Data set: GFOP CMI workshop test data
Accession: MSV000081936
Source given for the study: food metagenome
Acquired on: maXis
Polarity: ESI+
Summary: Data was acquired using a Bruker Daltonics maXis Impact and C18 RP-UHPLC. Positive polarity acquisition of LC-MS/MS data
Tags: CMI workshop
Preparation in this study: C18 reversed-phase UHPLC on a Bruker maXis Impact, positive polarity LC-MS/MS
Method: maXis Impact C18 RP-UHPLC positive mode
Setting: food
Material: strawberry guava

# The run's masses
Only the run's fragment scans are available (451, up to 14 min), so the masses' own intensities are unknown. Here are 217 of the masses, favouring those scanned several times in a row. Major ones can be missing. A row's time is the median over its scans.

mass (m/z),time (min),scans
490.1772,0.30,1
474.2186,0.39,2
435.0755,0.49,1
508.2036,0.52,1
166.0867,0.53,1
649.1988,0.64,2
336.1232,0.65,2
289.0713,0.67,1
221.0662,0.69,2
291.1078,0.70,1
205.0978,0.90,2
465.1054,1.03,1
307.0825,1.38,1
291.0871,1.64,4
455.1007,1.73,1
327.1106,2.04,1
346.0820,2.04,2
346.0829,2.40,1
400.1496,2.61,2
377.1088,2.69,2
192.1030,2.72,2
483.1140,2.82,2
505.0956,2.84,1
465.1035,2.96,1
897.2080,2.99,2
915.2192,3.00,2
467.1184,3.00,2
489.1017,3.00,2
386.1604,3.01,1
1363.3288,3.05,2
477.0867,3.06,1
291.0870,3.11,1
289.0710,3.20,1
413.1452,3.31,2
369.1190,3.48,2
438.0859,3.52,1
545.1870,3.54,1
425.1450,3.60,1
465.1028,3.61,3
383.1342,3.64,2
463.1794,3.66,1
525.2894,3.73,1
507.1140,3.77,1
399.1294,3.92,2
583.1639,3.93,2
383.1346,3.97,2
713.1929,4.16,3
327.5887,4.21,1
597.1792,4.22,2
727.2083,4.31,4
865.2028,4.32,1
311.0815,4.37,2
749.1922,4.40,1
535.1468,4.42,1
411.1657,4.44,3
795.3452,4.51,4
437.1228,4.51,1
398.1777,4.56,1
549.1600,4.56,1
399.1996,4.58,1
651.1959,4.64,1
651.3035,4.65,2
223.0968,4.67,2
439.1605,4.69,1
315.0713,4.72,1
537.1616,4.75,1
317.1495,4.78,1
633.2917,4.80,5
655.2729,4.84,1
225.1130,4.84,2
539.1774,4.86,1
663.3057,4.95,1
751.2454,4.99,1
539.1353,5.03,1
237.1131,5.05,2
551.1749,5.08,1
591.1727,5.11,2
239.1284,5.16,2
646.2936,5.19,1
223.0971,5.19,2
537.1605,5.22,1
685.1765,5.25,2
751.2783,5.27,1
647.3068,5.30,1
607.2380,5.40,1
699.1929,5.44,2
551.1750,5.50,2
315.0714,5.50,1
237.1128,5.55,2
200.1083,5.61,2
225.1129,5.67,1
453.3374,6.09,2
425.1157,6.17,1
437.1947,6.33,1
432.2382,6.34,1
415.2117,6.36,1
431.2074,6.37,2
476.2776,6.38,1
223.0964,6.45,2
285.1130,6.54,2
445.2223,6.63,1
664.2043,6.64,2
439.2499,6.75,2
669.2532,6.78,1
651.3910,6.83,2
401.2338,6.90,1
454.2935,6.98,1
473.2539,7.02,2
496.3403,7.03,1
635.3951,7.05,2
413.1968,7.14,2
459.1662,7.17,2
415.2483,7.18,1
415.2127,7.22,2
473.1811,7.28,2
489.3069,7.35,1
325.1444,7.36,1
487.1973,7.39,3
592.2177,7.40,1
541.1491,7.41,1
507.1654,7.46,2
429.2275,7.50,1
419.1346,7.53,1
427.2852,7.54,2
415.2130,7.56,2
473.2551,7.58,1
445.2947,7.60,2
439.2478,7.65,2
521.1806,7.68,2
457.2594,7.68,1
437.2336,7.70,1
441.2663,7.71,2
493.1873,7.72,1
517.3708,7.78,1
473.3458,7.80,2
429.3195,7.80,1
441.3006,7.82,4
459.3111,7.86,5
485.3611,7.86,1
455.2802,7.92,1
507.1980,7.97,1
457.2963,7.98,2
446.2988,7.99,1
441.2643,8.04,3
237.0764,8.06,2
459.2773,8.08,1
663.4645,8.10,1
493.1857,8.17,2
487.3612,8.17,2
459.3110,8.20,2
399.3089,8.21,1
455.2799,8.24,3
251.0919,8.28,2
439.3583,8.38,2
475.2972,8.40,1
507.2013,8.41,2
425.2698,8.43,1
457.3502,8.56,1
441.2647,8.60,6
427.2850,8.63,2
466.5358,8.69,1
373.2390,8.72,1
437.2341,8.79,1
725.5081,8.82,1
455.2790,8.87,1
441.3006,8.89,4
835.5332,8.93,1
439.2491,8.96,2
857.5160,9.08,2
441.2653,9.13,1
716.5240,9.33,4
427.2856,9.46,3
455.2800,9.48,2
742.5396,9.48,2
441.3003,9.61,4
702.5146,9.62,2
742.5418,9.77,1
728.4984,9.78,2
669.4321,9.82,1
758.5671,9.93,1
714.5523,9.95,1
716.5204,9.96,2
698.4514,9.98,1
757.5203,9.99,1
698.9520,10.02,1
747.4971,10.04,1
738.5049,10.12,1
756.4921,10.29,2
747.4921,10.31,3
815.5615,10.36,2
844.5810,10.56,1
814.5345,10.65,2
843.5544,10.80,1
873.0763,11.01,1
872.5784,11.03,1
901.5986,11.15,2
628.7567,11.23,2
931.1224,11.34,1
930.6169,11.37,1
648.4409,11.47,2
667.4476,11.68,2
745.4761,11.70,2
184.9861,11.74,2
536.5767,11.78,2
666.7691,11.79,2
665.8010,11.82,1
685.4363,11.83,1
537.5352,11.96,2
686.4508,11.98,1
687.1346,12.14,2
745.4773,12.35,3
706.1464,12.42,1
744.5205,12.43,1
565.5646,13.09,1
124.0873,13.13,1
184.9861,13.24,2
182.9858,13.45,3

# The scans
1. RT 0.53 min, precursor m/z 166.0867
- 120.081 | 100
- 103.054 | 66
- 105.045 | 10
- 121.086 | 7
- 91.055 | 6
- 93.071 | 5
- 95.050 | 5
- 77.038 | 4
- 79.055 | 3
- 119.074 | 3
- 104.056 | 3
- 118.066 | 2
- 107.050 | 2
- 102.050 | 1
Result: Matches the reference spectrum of Phenylalanine. Formula C9H11NO2, ion [M+H]+, structure NC(Cc1ccccc1)C(=O)O. (Carboxylic acids and derivatives).
Annotated peaks: 79.055: C6H7+ from *c1ccccc1; 91.055: C7H7+ benzyl/tropylium; 93.071: C7H9+ from *Cc1ccccc1; 95.050: C6H7O+ loss of C3H5NO; 103.054: C8H7+ loss of CH5NO2; 118.066: C8H8N+ loss of CH4O2; 120.081: C8H10N+ phenylalanine immonium

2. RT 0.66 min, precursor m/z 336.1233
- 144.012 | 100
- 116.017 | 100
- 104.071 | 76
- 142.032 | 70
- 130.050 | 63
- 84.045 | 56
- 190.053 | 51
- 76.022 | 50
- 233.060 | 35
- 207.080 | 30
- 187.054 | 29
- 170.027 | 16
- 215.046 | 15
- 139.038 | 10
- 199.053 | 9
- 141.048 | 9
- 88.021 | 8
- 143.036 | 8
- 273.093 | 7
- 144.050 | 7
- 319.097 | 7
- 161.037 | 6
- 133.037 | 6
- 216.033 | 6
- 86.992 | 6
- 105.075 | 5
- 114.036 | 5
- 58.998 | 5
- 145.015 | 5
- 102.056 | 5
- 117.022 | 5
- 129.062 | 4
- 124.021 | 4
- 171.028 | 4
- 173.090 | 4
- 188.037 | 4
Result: [M+H]+ of C12H21N3O6S; probably Glutathione ethyl ester, CCOC(=O)CNC(=O)C(CS)NC(=O)CCC(N)C(=O)O or a near isomer. Class: Carboxylic acids and derivatives.
Annotated peaks: 76.022: C2H6NS+; 84.045: C4H6NO+; 102.056: C4H8NO2+; 104.071: C4H10NO2+; 116.017: C4H6NOS+; 130.050: C5H8NO3+; 139.038: C7H7O3+ loss of C5H15N3O3S; 141.048: C6H9N2S+ loss of C6H13NO6; 142.032: C6H8NOS+ loss of C6H14N2O5; 144.012: C5H6NO2S+ loss of C7H16N2O4; 161.037: C5H9N2O2S+ loss of C7H13NO4; 170.027: C7H8NO2S+ loss of C5H14N2O4; 187.054: C7H11N2O2S+ loss of C5H11NO4; 207.080: C7H15N2O3S+ loss of C5H7NO3; 216.033: C8H10NO4S+ loss of C4H12N2O2; 233.060: C8H13N2O4S+ loss of C4H9NO2; 319.097: C12H19N2O6S+ loss of NH3

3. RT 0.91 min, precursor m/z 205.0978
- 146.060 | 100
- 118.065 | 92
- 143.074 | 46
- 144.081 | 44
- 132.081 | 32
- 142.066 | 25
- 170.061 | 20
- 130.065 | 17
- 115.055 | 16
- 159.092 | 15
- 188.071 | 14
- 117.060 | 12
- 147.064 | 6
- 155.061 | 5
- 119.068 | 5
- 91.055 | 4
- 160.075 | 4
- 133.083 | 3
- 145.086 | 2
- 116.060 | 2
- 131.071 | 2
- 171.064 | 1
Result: [M+H]+, C11H12N2O2, NC(Cc1c[nH]c2ccccc12)C(=O)O, Tryptophan [level 2]. (Organoheterocyclic compounds > Indoles and derivatives).
Annotated peaks: 91.055: C7H7+ loss of C4H6N2O2; 115.055: C9H7+ loss of C2H6N2O2; 118.065: C8H8N+ from *c1c[nH]c2ccccc12; 130.065: C9H8N+ indolylmethyl (quinolinium); 132.081: C9H10N+ from *Cc1c[nH]c2ccccc12; 142.066: C10H8N+ loss of CH5NO2; 143.074: C10H9N+•; 144.081: C10H10N+ loss of CH3NO2; 146.060: C9H8NO+ loss of C2H5NO; 159.092: C10H11N2+ tryptophan immonium; 170.061: C11H8NO+ loss of H2O + NH3; 188.071: C11H10NO2+ loss of NH3

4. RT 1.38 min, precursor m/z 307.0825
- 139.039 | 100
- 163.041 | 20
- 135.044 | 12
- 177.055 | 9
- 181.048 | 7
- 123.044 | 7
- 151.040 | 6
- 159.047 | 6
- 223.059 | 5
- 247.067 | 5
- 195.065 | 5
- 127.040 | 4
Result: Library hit: Epigallocatechin; C15H14O7; [M+H]+; Oc1cc(O)c2c(c1)OC(c1cc(O)c(O)c(O)c1)C(O)C2.
Annotated peaks: 123.044: C7H7O2+ loss of C8H8O5; 127.040: C6H7O3+ from *c1cc(O)c(O)c(O)c1; 135.044: C8H7O2+ loss of C7H8O5; 139.039: C7H7O3+ loss of C8H8O4; 151.040: C8H7O3+ loss of C7H8O4; 177.055: C10H9O3+ loss of C5H6O4; 195.065: C10H11O4+ loss of C5H4O3

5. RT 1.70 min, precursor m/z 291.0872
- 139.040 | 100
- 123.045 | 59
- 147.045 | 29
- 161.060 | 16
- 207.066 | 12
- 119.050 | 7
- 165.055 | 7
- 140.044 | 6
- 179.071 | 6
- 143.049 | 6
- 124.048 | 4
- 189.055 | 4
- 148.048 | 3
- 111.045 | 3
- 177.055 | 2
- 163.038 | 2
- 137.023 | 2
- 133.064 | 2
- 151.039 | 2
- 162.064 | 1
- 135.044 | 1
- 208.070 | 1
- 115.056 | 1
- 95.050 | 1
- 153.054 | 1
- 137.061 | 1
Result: Putatively epicatechin (C15H14O6, [M+H]+): Oc1cc(O)c2c(c1)OC(c1ccc(O)c(O)c1)C(O)C2 Alternative with the same formula: 3`,4,4`,5,7-Pentahydroxyflavan (Oc1cc(O)c2c(c1)OC(c1ccc(O)c(O)c1)CC2O). Class: Phenylpropanoids and polyketides / Flavonoids.
Annotated peaks: 111.045: C6H7O2+ loss of C9H8O4; 119.050: C8H7O+ loss of C7H8O5; 123.045: C7H7O2+ loss of C8H8O4; 133.064: C9H9O+ loss of C6H6O5; 135.044: C8H7O2+ loss of C7H8O4; 137.023: C7H5O3+ loss of C8H10O3; 139.040: C7H7O3+ loss of C8H8O3; 143.049: C10H7O+ loss of C5H8O5; 147.045: C9H7O2+ loss of C6H8O4; 151.039: C8H7O3+ loss of C7H8O3; 161.060: C10H9O2+ loss of C5H6O4; 165.055: C9H9O3+ loss of C6H6O3; 177.055: C10H9O3+ loss of C5H6O3; 179.071: C10H11O3+ loss of C5H4O3; 189.055: C11H9O3+ loss of C4H6O3; 207.066: C11H11O4+ loss of C4H4O2

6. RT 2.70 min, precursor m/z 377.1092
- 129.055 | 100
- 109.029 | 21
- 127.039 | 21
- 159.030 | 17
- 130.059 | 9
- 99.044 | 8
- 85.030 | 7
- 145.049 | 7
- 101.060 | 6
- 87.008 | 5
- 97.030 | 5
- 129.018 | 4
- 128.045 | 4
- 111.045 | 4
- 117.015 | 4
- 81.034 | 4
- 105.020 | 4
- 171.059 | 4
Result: Tentatively Furaneol 4-(6-malonylglucoside), CC1=C(OC2OC(COC(=O)CC(=O)O)C(O)C(O)C2O)C(=O)C(C)O1 or a related isomer (C15H20O11, [M+H]+).
Annotated peaks: 87.008: C3H3O3+; 99.044: C5H7O2+; 101.060: C5H9O2+; 109.029: C6H5O2+; 127.039: C6H7O3+; 129.018: C5H5O4+; 129.055: C6H9O3+; 159.030: C6H7O5+

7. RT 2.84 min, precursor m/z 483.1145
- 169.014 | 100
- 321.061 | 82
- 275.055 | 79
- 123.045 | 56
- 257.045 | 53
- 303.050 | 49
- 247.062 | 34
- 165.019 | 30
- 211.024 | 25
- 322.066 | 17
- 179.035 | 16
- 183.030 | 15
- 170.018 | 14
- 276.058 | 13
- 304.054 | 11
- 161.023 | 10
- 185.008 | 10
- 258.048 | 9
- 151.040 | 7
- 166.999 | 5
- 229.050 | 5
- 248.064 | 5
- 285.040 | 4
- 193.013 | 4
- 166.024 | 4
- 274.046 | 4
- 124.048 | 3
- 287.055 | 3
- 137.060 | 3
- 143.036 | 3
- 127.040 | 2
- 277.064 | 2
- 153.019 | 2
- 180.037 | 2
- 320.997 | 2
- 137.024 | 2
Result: Tentatively O=C1c2c(cc(O)c(OC3OC(CO)C(O)C(O)C3O)c2O)OC(c2ccc(O)c(O)c2)C1O or a related isomer (C21H22O13, [M+H]+). Class: Flavonoids.
Annotated peaks: 123.045: C7H7O2+; 151.040: C8H7O3+; 161.023: C9H5O3+; 165.019: C8H5O4+; 169.014: C7H5O5+; 179.035: C9H7O4+; 183.030: C8H7O5+; 185.008: C7H5O6+; 193.013: C9H5O5+; 211.024: C9H7O6+; 229.050: C13H9O4+; 247.062: C13H11O5+; 257.045: C14H9O5+; 275.055: C14H11O6+; 285.040: C15H9O6+ loss of C6H14O7; 303.050: C15H11O7+ loss of C6H12O6; 321.061: C15H13O8+ loss of C6H10O5

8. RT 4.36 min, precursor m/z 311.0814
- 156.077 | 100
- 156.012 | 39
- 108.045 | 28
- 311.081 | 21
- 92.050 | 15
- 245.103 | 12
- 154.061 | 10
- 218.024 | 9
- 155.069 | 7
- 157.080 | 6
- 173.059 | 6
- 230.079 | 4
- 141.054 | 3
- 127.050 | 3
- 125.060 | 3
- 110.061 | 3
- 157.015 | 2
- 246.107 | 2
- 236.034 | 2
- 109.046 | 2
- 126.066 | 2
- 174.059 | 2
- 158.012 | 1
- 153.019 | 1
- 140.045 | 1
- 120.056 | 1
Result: [M+H]+ of C12H14N4O4S, probably Sulfadimethoxine, COc1cc(NS(=O)(=O)c2ccc(N)cc2)nc(OC)n1.
Annotated peaks: 92.050: C6H6N+ from *c1ccc(N)cc1; 108.045: C6H6NO+; 154.061: C6H8N3O2+ from *Nc1cc(OC)nc(OC)n1; 156.012: C6H6NO2S+ from *S(=O)(=O)c1ccc(N)cc1; 156.077: C6H10N3O2+ from *Nc1cc(OC)nc(OC)n1; 218.024: C6H8N3O4S+ from *S(=O)(=O)Nc1cc(OC)nc(OC)n1; 245.103: C12H13N4O2+ loss of H2O2S; 311.081: precursor
Ranked candidates for C12H14N4O4S [M+H]+: Sulfadimethoxine, COc1cc(NS(=O)(=O)c2ccc(N)cc2)nc(OC)n1 (0.79); sulphamoprine, COc1cc(OC)nc(NS(=O)(=O)c2ccc(N)cc2)n1 (0.09); Sulfadoxine, COc1ncnc(NS(=O)(=O)c2ccc(N)cc2)c1OC (0.05); something else (0.07)

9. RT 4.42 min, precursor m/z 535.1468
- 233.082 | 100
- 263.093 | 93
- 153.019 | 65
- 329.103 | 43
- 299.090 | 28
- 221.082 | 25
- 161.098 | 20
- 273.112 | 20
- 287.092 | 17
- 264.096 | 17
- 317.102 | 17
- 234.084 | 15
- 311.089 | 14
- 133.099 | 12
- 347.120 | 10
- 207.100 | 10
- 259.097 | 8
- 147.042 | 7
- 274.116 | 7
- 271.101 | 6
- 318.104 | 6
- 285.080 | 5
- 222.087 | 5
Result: Tentatively CC(C)c1cc(=O)c2c(O)cc(O)c(C3OC(CO)C(O)C(O)C3OC(=O)c3cc(O)c(O)c(O)c3)c2o1 or a related isomer (C25H26O13, [M+H]+).
Annotated peaks: 153.019: C7H5O4+; 221.082: C12H13O4+; 233.082: C13H13O4+; 259.097: C15H15O4+; 263.093: C14H15O5+; 273.112: C16H17O4+; 287.092: C16H15O5+; 317.102: C17H17O6+; 329.103: C18H17O6+
Ranked candidates for C25H26O13 [M+H]+: CC(C)c1cc(=O)c2c(O)cc(O)c(C3OC(CO)C(O)C(O)C3OC(=O)c3cc(O)c(O)c(O)c3)c2o1 (0.18); CC(C)c1cc(=O)c2c(O)c(C3OC(CO)C(O)C(O)C3OC(=O)c3cc(O)c(O)c(O)c3)c(O)cc2o1 (0.04); something else (0.78)

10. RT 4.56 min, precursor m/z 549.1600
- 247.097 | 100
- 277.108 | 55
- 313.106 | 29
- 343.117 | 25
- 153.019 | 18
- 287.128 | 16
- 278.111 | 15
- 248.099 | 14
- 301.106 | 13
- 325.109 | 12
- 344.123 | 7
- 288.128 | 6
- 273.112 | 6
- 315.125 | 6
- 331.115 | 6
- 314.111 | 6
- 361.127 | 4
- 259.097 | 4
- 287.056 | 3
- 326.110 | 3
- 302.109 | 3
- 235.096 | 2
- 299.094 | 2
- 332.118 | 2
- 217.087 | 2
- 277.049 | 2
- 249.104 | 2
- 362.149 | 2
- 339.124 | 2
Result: Tentatively CC(C)Cc1cc(=O)c2c(O)c(C3OC(CO)C(O)C(O)C3OC(=O)c3cc(O)c(O)c(O)c3)c(O)cc2o1 or a related isomer (C26H28O13, [M+H]+). Class: Organooxygen compounds.
Annotated peaks: 153.019: C7H5O4+; 247.097: C14H15O4+; 273.112: C16H17O4+; 277.108: C15H17O5+; 287.128: C17H19O4+; 325.109: C19H17O5+

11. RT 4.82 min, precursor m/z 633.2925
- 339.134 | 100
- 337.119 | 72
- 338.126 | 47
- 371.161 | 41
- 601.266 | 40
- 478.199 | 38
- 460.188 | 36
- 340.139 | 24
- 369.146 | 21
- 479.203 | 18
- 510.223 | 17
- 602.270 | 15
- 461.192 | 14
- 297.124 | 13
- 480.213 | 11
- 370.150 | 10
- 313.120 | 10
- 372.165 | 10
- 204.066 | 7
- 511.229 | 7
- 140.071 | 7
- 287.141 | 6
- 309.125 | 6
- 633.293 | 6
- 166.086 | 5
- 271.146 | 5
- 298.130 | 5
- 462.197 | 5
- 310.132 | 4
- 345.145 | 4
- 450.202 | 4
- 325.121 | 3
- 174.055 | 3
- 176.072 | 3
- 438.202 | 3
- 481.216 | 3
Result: Tentatively C=CC1=C(C)C(Cc2[nH]c(C3c4[nH]c(CC5NC(=O)C(C)=C5CCO)c(C)c4C(=O)C3C(=O)OC)c(CCC(=O)O)c2C)NC1=O (C34H40N4O8, [M+H]+). Class: Tetrapyrroles and derivatives.
Annotated peaks: 140.071: C7H10NO2+; 166.086: C9H12NO2+; 204.066: C11H10NO3+; 271.146: C16H19N2O2+; 297.124: C17H17N2O3+; 309.125: C18H17N2O3+; 313.120: C17H17N2O4+; 337.119: C19H17N2O4+; 338.126: C19H18N2O4+•; 339.134: C19H19N2O4+; 369.146: C20H21N2O5+; 371.161: C20H23N2O5+; 460.188: C26H26N3O5+ loss of C8H15NO3; 478.199: C26H28N3O6+ loss of C8H13NO2; 480.213: C26H30N3O6+ loss of C8H11NO2; 510.223: C27H32N3O7+ loss of C7H9NO; 601.266: C33H37N4O7+ loss of CH4O; 633.293: precursor
Ranked candidates for C34H40N4O8 [M+H]+: C=CC1=C(C)C(Cc2[nH]c(C3c4[nH]c(CC5NC(=O)C(C)=C5CCO)c(C)c4C(=O)C3C(=O)OC)c(CCC(=O)O)c2C)NC1=O (0.66); something else (0.34)

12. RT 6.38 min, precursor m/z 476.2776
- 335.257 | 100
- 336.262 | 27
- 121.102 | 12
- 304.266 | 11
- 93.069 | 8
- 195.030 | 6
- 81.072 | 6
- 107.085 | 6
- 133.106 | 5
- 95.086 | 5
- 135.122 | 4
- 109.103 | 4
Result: lysophosphatidylethanolamine; LPE 18:3; C23H42NO7P; [M+H]+.
Annotated peaks: 93.069: C7H9+; 95.086: C7H11+; 121.102: C9H13+

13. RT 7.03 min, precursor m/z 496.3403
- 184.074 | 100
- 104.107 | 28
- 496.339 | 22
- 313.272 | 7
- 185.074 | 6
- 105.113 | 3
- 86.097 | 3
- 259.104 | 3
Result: [M+H]+ of LPC 16:0, C24H50NO7P (rule-based lipid annotation).
Annotated peaks: 104.107: C5H14NO+; 184.074: C5H15NO4P+; 496.339: precursor

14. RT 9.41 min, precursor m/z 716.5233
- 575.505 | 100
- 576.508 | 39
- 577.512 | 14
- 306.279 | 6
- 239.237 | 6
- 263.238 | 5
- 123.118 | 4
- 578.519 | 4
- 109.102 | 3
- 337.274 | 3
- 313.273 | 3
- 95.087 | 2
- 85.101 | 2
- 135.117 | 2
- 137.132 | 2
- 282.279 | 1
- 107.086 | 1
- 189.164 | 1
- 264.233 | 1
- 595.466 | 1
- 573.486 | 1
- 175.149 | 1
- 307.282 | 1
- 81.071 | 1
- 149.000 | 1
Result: phosphatidylethanolamine; PE 34:2; C39H74NO8P; [M+H]+.
Annotated peaks: 239.237: C16H31O+; 263.238: C18H31O+; 306.279: C20H36NO+; 575.505: C37H67O4+ loss of C2H8NO4P

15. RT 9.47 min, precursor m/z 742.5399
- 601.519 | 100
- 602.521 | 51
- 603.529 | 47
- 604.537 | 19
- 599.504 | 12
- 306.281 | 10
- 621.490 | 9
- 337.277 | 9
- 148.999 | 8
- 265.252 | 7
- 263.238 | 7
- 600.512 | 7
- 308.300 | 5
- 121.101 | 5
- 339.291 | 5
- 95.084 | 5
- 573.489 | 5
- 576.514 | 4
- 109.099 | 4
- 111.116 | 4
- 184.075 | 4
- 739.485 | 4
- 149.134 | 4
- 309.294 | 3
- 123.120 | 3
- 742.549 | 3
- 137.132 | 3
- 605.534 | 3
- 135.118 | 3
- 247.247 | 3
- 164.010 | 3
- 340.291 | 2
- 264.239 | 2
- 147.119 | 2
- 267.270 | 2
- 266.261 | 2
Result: [M+H]+ of PE 36:3, C41H76NO8P (rule-based lipid annotation).
Annotated peaks: 121.101: C9H13+; 263.238: C18H31O+; 306.281: C20H36NO+; 339.291: C21H39O3+; 573.489: C37H65O4+ loss of C4H12NO4P; 599.504: C39H67O4+; 600.512: C35H71NO4P+ loss of C6H6O4; 601.519: C39H69O4+ loss of C2H8NO4P

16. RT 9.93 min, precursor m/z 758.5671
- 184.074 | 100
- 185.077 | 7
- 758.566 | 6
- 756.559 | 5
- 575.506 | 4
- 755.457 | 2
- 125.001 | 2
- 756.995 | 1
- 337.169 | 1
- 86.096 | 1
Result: A weak lead: PC 34:2, C42H80NO8P, [M+H]+.
Annotated peaks: 184.074: C5H15NO4P+; 758.566: precursor

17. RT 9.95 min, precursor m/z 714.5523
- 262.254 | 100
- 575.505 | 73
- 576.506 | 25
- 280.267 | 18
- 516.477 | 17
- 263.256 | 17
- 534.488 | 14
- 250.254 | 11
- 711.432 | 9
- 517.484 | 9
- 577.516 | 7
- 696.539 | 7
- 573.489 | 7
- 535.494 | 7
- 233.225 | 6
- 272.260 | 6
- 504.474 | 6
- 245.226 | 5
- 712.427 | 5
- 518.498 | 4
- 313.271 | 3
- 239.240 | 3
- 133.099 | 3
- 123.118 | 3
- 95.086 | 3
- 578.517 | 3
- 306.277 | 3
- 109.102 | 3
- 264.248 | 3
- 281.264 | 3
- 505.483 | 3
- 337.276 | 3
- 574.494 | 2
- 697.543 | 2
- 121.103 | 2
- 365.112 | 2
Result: A weak lead: HexCer 34:2;O3, C40H75NO9, [M+H]+.
Annotated peaks: 245.226: C18H29+; 250.254: C17H32N+; 262.254: C18H32N+; 272.260: C16H34NO2+; 516.477: C34H62NO2+ loss of C6H14O7; 517.484: C31H65O5+ loss of C9H11NO4; 534.488: C34H64NO3+ loss of C6H12O6; 573.489: C37H65O4+; 575.505: C37H67O4+ loss of C3H9NO5

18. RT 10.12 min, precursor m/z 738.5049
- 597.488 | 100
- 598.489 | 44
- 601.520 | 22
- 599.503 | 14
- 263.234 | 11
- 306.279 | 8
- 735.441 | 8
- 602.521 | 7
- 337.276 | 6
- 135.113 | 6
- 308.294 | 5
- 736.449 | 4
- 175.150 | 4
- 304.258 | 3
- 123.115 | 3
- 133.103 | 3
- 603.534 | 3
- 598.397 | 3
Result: Fragments are those of a phosphatidylethanolamine. Mass fits PE 36:5, C41H72NO8P, as [M+H]+.
Annotated peaks: 306.279: C20H36NO+; 308.294: C20H38NO+; 599.503: C39H67O4+ loss of C2H6NO4P; 601.520: C39H69O4+ loss of C2H4NO4P

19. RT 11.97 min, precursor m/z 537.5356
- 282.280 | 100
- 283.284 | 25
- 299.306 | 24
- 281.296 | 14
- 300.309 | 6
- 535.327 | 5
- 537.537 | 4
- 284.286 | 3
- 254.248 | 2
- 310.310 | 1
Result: Tentatively N-[2-(hexadecanoylamino)ethyl]hexadecanamide, CCCCCCCCCCCCCCCC(=O)NCCNC(=O)CCCCCCCCCCCCCCC or a related isomer (C34H68N2O2, [M+H]+). Class: Fatty Acyls.
Annotated peaks: 281.296: C18H37N2+; 282.280: C18H36NO+; 299.306: C18H39N2O+; 537.537: precursor

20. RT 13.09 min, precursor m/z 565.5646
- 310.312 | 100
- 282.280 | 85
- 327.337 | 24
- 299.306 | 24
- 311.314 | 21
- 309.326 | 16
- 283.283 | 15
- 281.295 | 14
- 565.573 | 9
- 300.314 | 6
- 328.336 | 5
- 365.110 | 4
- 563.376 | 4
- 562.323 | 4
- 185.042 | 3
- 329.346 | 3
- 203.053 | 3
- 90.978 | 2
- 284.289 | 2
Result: [M+H]+ of C36H72N2O2; probably N-[2-(hexadecanoylamino)ethyl]octadecanamide, CCCCCCCCCCCCCCCCCC(=O)NCCNC(=O)CCCCCCCCCCCCCCC or a near isomer.
Annotated peaks: 281.295: C18H37N2+; 282.280: C18H36NO+; 299.306: C18H39N2O+; 309.326: C20H41N2+; 310.312: C20H40NO+; 327.337: C20H43N2O+; 565.573: precursor

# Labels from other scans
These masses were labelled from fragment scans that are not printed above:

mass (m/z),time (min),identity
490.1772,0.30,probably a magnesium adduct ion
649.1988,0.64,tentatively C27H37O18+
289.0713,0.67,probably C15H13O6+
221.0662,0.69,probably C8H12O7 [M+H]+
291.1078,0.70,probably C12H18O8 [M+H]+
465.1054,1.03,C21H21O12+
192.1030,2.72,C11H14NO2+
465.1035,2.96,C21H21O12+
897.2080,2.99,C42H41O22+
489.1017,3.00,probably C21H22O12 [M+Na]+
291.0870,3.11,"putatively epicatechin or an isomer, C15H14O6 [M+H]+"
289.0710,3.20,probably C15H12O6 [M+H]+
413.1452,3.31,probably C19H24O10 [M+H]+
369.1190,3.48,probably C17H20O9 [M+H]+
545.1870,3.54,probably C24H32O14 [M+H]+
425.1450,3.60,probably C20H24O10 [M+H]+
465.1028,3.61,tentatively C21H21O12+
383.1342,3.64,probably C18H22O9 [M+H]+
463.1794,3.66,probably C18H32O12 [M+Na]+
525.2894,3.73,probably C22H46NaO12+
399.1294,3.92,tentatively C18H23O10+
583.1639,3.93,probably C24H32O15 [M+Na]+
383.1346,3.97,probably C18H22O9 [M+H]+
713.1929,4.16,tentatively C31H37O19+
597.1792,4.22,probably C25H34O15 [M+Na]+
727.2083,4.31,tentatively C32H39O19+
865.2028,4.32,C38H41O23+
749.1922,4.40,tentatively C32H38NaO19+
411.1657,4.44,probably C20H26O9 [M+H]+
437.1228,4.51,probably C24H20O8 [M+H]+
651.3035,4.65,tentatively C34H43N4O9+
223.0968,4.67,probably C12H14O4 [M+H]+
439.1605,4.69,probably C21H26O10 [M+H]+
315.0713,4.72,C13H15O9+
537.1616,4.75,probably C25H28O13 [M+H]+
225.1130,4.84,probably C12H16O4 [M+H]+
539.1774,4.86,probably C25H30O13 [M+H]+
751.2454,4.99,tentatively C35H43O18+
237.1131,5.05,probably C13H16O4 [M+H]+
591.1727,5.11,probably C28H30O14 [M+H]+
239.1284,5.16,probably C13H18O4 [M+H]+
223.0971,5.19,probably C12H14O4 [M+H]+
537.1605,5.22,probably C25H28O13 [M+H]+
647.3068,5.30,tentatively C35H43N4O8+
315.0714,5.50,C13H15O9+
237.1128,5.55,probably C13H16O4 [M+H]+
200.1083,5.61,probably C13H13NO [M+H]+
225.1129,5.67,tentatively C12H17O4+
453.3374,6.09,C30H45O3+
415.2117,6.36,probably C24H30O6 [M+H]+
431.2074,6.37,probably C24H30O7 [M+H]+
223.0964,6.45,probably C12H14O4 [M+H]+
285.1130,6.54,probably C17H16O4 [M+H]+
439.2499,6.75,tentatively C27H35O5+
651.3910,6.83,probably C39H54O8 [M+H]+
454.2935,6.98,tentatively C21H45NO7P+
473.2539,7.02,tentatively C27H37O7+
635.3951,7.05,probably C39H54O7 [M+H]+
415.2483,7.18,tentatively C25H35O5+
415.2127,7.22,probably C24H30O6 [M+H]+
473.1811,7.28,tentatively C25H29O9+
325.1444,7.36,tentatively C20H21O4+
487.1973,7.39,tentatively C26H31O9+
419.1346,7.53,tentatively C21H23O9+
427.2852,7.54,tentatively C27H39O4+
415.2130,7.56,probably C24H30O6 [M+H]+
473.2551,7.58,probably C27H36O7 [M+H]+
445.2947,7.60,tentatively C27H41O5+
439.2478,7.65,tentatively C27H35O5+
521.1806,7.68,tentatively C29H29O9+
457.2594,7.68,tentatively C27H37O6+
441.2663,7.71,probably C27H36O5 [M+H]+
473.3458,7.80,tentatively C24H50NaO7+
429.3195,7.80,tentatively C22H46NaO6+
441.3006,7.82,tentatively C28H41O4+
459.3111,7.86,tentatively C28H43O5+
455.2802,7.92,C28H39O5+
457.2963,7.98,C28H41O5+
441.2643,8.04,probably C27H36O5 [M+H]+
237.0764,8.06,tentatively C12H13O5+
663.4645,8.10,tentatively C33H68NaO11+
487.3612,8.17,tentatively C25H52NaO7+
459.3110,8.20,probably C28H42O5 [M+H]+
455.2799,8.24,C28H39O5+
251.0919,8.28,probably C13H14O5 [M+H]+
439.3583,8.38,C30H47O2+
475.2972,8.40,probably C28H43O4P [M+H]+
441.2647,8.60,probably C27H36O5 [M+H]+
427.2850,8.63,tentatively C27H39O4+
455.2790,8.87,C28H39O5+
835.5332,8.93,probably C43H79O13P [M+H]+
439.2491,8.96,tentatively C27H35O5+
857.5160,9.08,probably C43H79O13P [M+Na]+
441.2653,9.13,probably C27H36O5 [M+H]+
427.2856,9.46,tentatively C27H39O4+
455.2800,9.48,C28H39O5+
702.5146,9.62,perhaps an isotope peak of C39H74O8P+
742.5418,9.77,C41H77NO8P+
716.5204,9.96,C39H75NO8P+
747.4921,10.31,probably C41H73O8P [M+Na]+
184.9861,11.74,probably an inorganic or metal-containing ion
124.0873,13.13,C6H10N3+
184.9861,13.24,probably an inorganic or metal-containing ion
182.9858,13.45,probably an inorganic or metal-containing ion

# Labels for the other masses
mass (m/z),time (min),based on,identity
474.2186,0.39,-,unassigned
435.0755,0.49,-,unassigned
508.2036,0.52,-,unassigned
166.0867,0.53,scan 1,"putatively Phenylalanine, C9H11NO2 [M+H]+"
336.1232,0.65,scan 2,"likely Glutathione ethyl ester or an isomer, C12H21N3O6S [M+H]+"
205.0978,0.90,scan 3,"putatively Tryptophan, C11H12N2O2 [M+H]+"
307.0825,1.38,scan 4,"putatively Epigallocatechin, C15H14O7 [M+H]+"
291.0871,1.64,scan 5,"putatively epicatechin or an isomer, C15H14O6 [M+H]+"
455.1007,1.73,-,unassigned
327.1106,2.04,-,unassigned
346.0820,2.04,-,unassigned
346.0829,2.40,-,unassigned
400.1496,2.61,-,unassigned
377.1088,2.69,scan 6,"tentatively Furaneol 4-(6-malonylglucoside) or an isomer, C15H20O11 [M+H]+"
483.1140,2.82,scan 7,"tentatively O=C1c2c(cc(O)c(OC3OC(CO)C(O)C(O)C3O)c2O)OC(c2ccc(O)c(O)c2)C1O or an isomer, C21H22O13 [M+H]+"
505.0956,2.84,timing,probably [M+Na]+ of the molecule that gives 483.1140 (C21H22O13)
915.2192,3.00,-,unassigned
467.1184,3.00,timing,probably [M+H]+ of the molecule that gives 489.1017 (C21H22O12)
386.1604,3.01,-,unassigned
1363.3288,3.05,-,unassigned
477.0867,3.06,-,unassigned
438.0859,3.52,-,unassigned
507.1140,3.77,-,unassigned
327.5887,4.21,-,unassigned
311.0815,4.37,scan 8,"likely Sulfadimethoxine, C12H14N4O4S [M+H]+, often an added standard"
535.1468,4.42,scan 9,"tentatively CC(C)c1cc(=O)c2c(O)cc(O)c(C3OC(CO)C(O)C(O)C3OC(=O)c3cc(O)c(O)c(O)c3)c2o1 or an isomer, C25H26O13 [M+H]+"
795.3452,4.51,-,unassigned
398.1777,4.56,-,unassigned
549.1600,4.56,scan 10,"tentatively CC(C)Cc1cc(=O)c2c(O)c(C3OC(CO)C(O)C(O)C3OC(=O)c3cc(O)c(O)c(O)c3)c(O)cc2o1 or an isomer, C26H28O13 [M+H]+"
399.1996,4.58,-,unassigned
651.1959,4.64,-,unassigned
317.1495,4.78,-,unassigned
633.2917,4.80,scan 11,"tentatively C=CC1=C(C)C(Cc2[nH]c(C3c4[nH]c(CC5NC(=O)C(C)=C5CCO)c(C)c4C(=O)C3C(=O)OC)c(CCC(=O)O)c2C)NC1=O, C34H40N4O8 [M+H]+"
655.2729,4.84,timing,probably [M+Na]+ of the molecule that gives 633.2917 (C34H40N4O8)
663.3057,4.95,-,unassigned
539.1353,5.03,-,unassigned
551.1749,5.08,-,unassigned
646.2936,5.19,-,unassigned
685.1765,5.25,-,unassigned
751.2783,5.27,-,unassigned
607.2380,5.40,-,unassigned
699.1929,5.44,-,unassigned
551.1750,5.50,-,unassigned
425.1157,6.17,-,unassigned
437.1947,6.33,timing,probably [M+Na]+ of the molecule that gives 415.2117 (C24H30O6)
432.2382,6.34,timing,probably [M+NH4]+ of the molecule that gives 415.2117 (C24H30O6)
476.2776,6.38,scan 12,"LPE 18:3, C23H42NO7P [M+H]+"
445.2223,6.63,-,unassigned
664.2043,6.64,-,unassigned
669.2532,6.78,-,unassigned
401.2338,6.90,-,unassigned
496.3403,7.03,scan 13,"LPC 16:0, C24H50NO7P [M+H]+"
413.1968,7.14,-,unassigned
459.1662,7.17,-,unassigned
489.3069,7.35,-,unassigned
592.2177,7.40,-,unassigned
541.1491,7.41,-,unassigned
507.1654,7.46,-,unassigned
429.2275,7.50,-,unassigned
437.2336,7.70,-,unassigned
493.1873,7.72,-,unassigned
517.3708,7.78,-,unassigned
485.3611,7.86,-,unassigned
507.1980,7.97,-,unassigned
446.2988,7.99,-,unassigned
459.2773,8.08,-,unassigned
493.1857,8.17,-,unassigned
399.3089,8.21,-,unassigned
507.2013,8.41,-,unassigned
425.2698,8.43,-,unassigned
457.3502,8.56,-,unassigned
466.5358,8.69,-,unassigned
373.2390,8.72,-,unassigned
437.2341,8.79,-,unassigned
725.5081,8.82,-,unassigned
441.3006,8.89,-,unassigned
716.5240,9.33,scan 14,"PE 34:2, C39H74NO8P [M+H]+"
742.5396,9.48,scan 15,"PE 36:3, C41H76NO8P [M+H]+"
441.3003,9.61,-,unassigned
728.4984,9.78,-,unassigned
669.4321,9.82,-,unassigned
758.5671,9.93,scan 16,"tentatively PC 34:2, C42H80NO8P [M+H]+"
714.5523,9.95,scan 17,"tentatively HexCer 34:2;O3, C40H75NO9 [M+H]+"
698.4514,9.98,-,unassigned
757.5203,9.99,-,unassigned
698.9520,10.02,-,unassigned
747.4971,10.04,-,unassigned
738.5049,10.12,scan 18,"PE 36:5, C41H72NO8P [M+H]+"
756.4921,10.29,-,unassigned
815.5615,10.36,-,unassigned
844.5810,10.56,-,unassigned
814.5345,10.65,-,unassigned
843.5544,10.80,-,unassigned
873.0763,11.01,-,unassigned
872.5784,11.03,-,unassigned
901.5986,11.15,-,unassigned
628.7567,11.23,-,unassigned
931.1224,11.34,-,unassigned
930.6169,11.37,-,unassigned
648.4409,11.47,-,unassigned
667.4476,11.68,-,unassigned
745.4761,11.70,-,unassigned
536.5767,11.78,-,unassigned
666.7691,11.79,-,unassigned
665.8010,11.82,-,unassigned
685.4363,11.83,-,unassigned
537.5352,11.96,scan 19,"tentatively N-[2-(hexadecanoylamino)ethyl]hexadecanamide or an isomer, C34H68N2O2 [M+H]+, usually a lab contaminant"
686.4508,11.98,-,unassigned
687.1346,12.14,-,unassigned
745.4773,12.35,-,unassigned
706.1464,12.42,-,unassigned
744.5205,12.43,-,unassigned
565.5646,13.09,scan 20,"likely N-[2-(hexadecanoylamino)ethyl]octadecanamide or an isomer, C36H72N2O2 [M+H]+, usually a lab contaminant"

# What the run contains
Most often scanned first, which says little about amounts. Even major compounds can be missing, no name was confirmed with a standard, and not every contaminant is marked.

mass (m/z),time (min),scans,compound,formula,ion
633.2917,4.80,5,tentatively C=CC1=C(C)C(Cc2[nH]c(C3c4[nH]c(CC5NC(=O)C(C)=C5CCO)c(C)c4C(=O)C3C(=O)OC)c(CCC(=O)O)c2C)NC1=O,C34H40N4O8,[M+H]+
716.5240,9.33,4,PE 34:2,C39H74NO8P,[M+H]+
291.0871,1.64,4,putatively epicatechin or an isomer,C15H14O6,[M+H]+
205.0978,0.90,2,putatively Tryptophan,C11H12N2O2,[M+H]+
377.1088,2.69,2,tentatively Furaneol 4-(6-malonylglucoside) or an isomer,C15H20O11,[M+H]+
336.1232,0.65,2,likely Glutathione ethyl ester or an isomer,C12H21N3O6S,[M+H]+
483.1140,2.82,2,tentatively O=C1c2c(cc(O)c(OC3OC(CO)C(O)C(O)C3O)c2O)OC(c2ccc(O)c(O)c2)C1O or an isomer,C21H22O13,[M+H]+
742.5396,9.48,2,PE 36:3,C41H76NO8P,[M+H]+
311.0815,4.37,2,"likely Sulfadimethoxine, often an added standard",C12H14N4O4S,[M+H]+
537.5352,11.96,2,"tentatively N-[2-(hexadecanoylamino)ethyl]hexadecanamide or an isomer, usually a lab contaminant",C34H68N2O2,[M+H]+
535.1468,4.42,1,tentatively CC(C)c1cc(=O)c2c(O)cc(O)c(C3OC(CO)C(O)C(O)C3OC(=O)c3cc(O)c(O)c(O)c3)c2o1 or an isomer,C25H26O13,[M+H]+
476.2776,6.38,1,LPE 18:3,C23H42NO7P,[M+H]+
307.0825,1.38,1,putatively Epigallocatechin,C15H14O7,[M+H]+
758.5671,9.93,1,tentatively PC 34:2,C42H80NO8P,[M+H]+
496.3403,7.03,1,LPC 16:0,C24H50NO7P,[M+H]+
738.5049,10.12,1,PE 36:5,C41H72NO8P,[M+H]+
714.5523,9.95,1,tentatively HexCer 34:2;O3,C40H75NO9,[M+H]+
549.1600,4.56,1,tentatively CC(C)Cc1cc(=O)c2c(O)c(C3OC(CO)C(O)C(O)C3OC(=O)c3cc(O)c(O)c(O)c3)c(O)cc2o1 or an isomer,C26H28O13,[M+H]+
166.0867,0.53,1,putatively Phenylalanine,C9H11NO2,[M+H]+
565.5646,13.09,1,"likely N-[2-(hexadecanoylamino)ethyl]octadecanamide or an isomer, usually a lab contaminant",C36H72N2O2,[M+H]+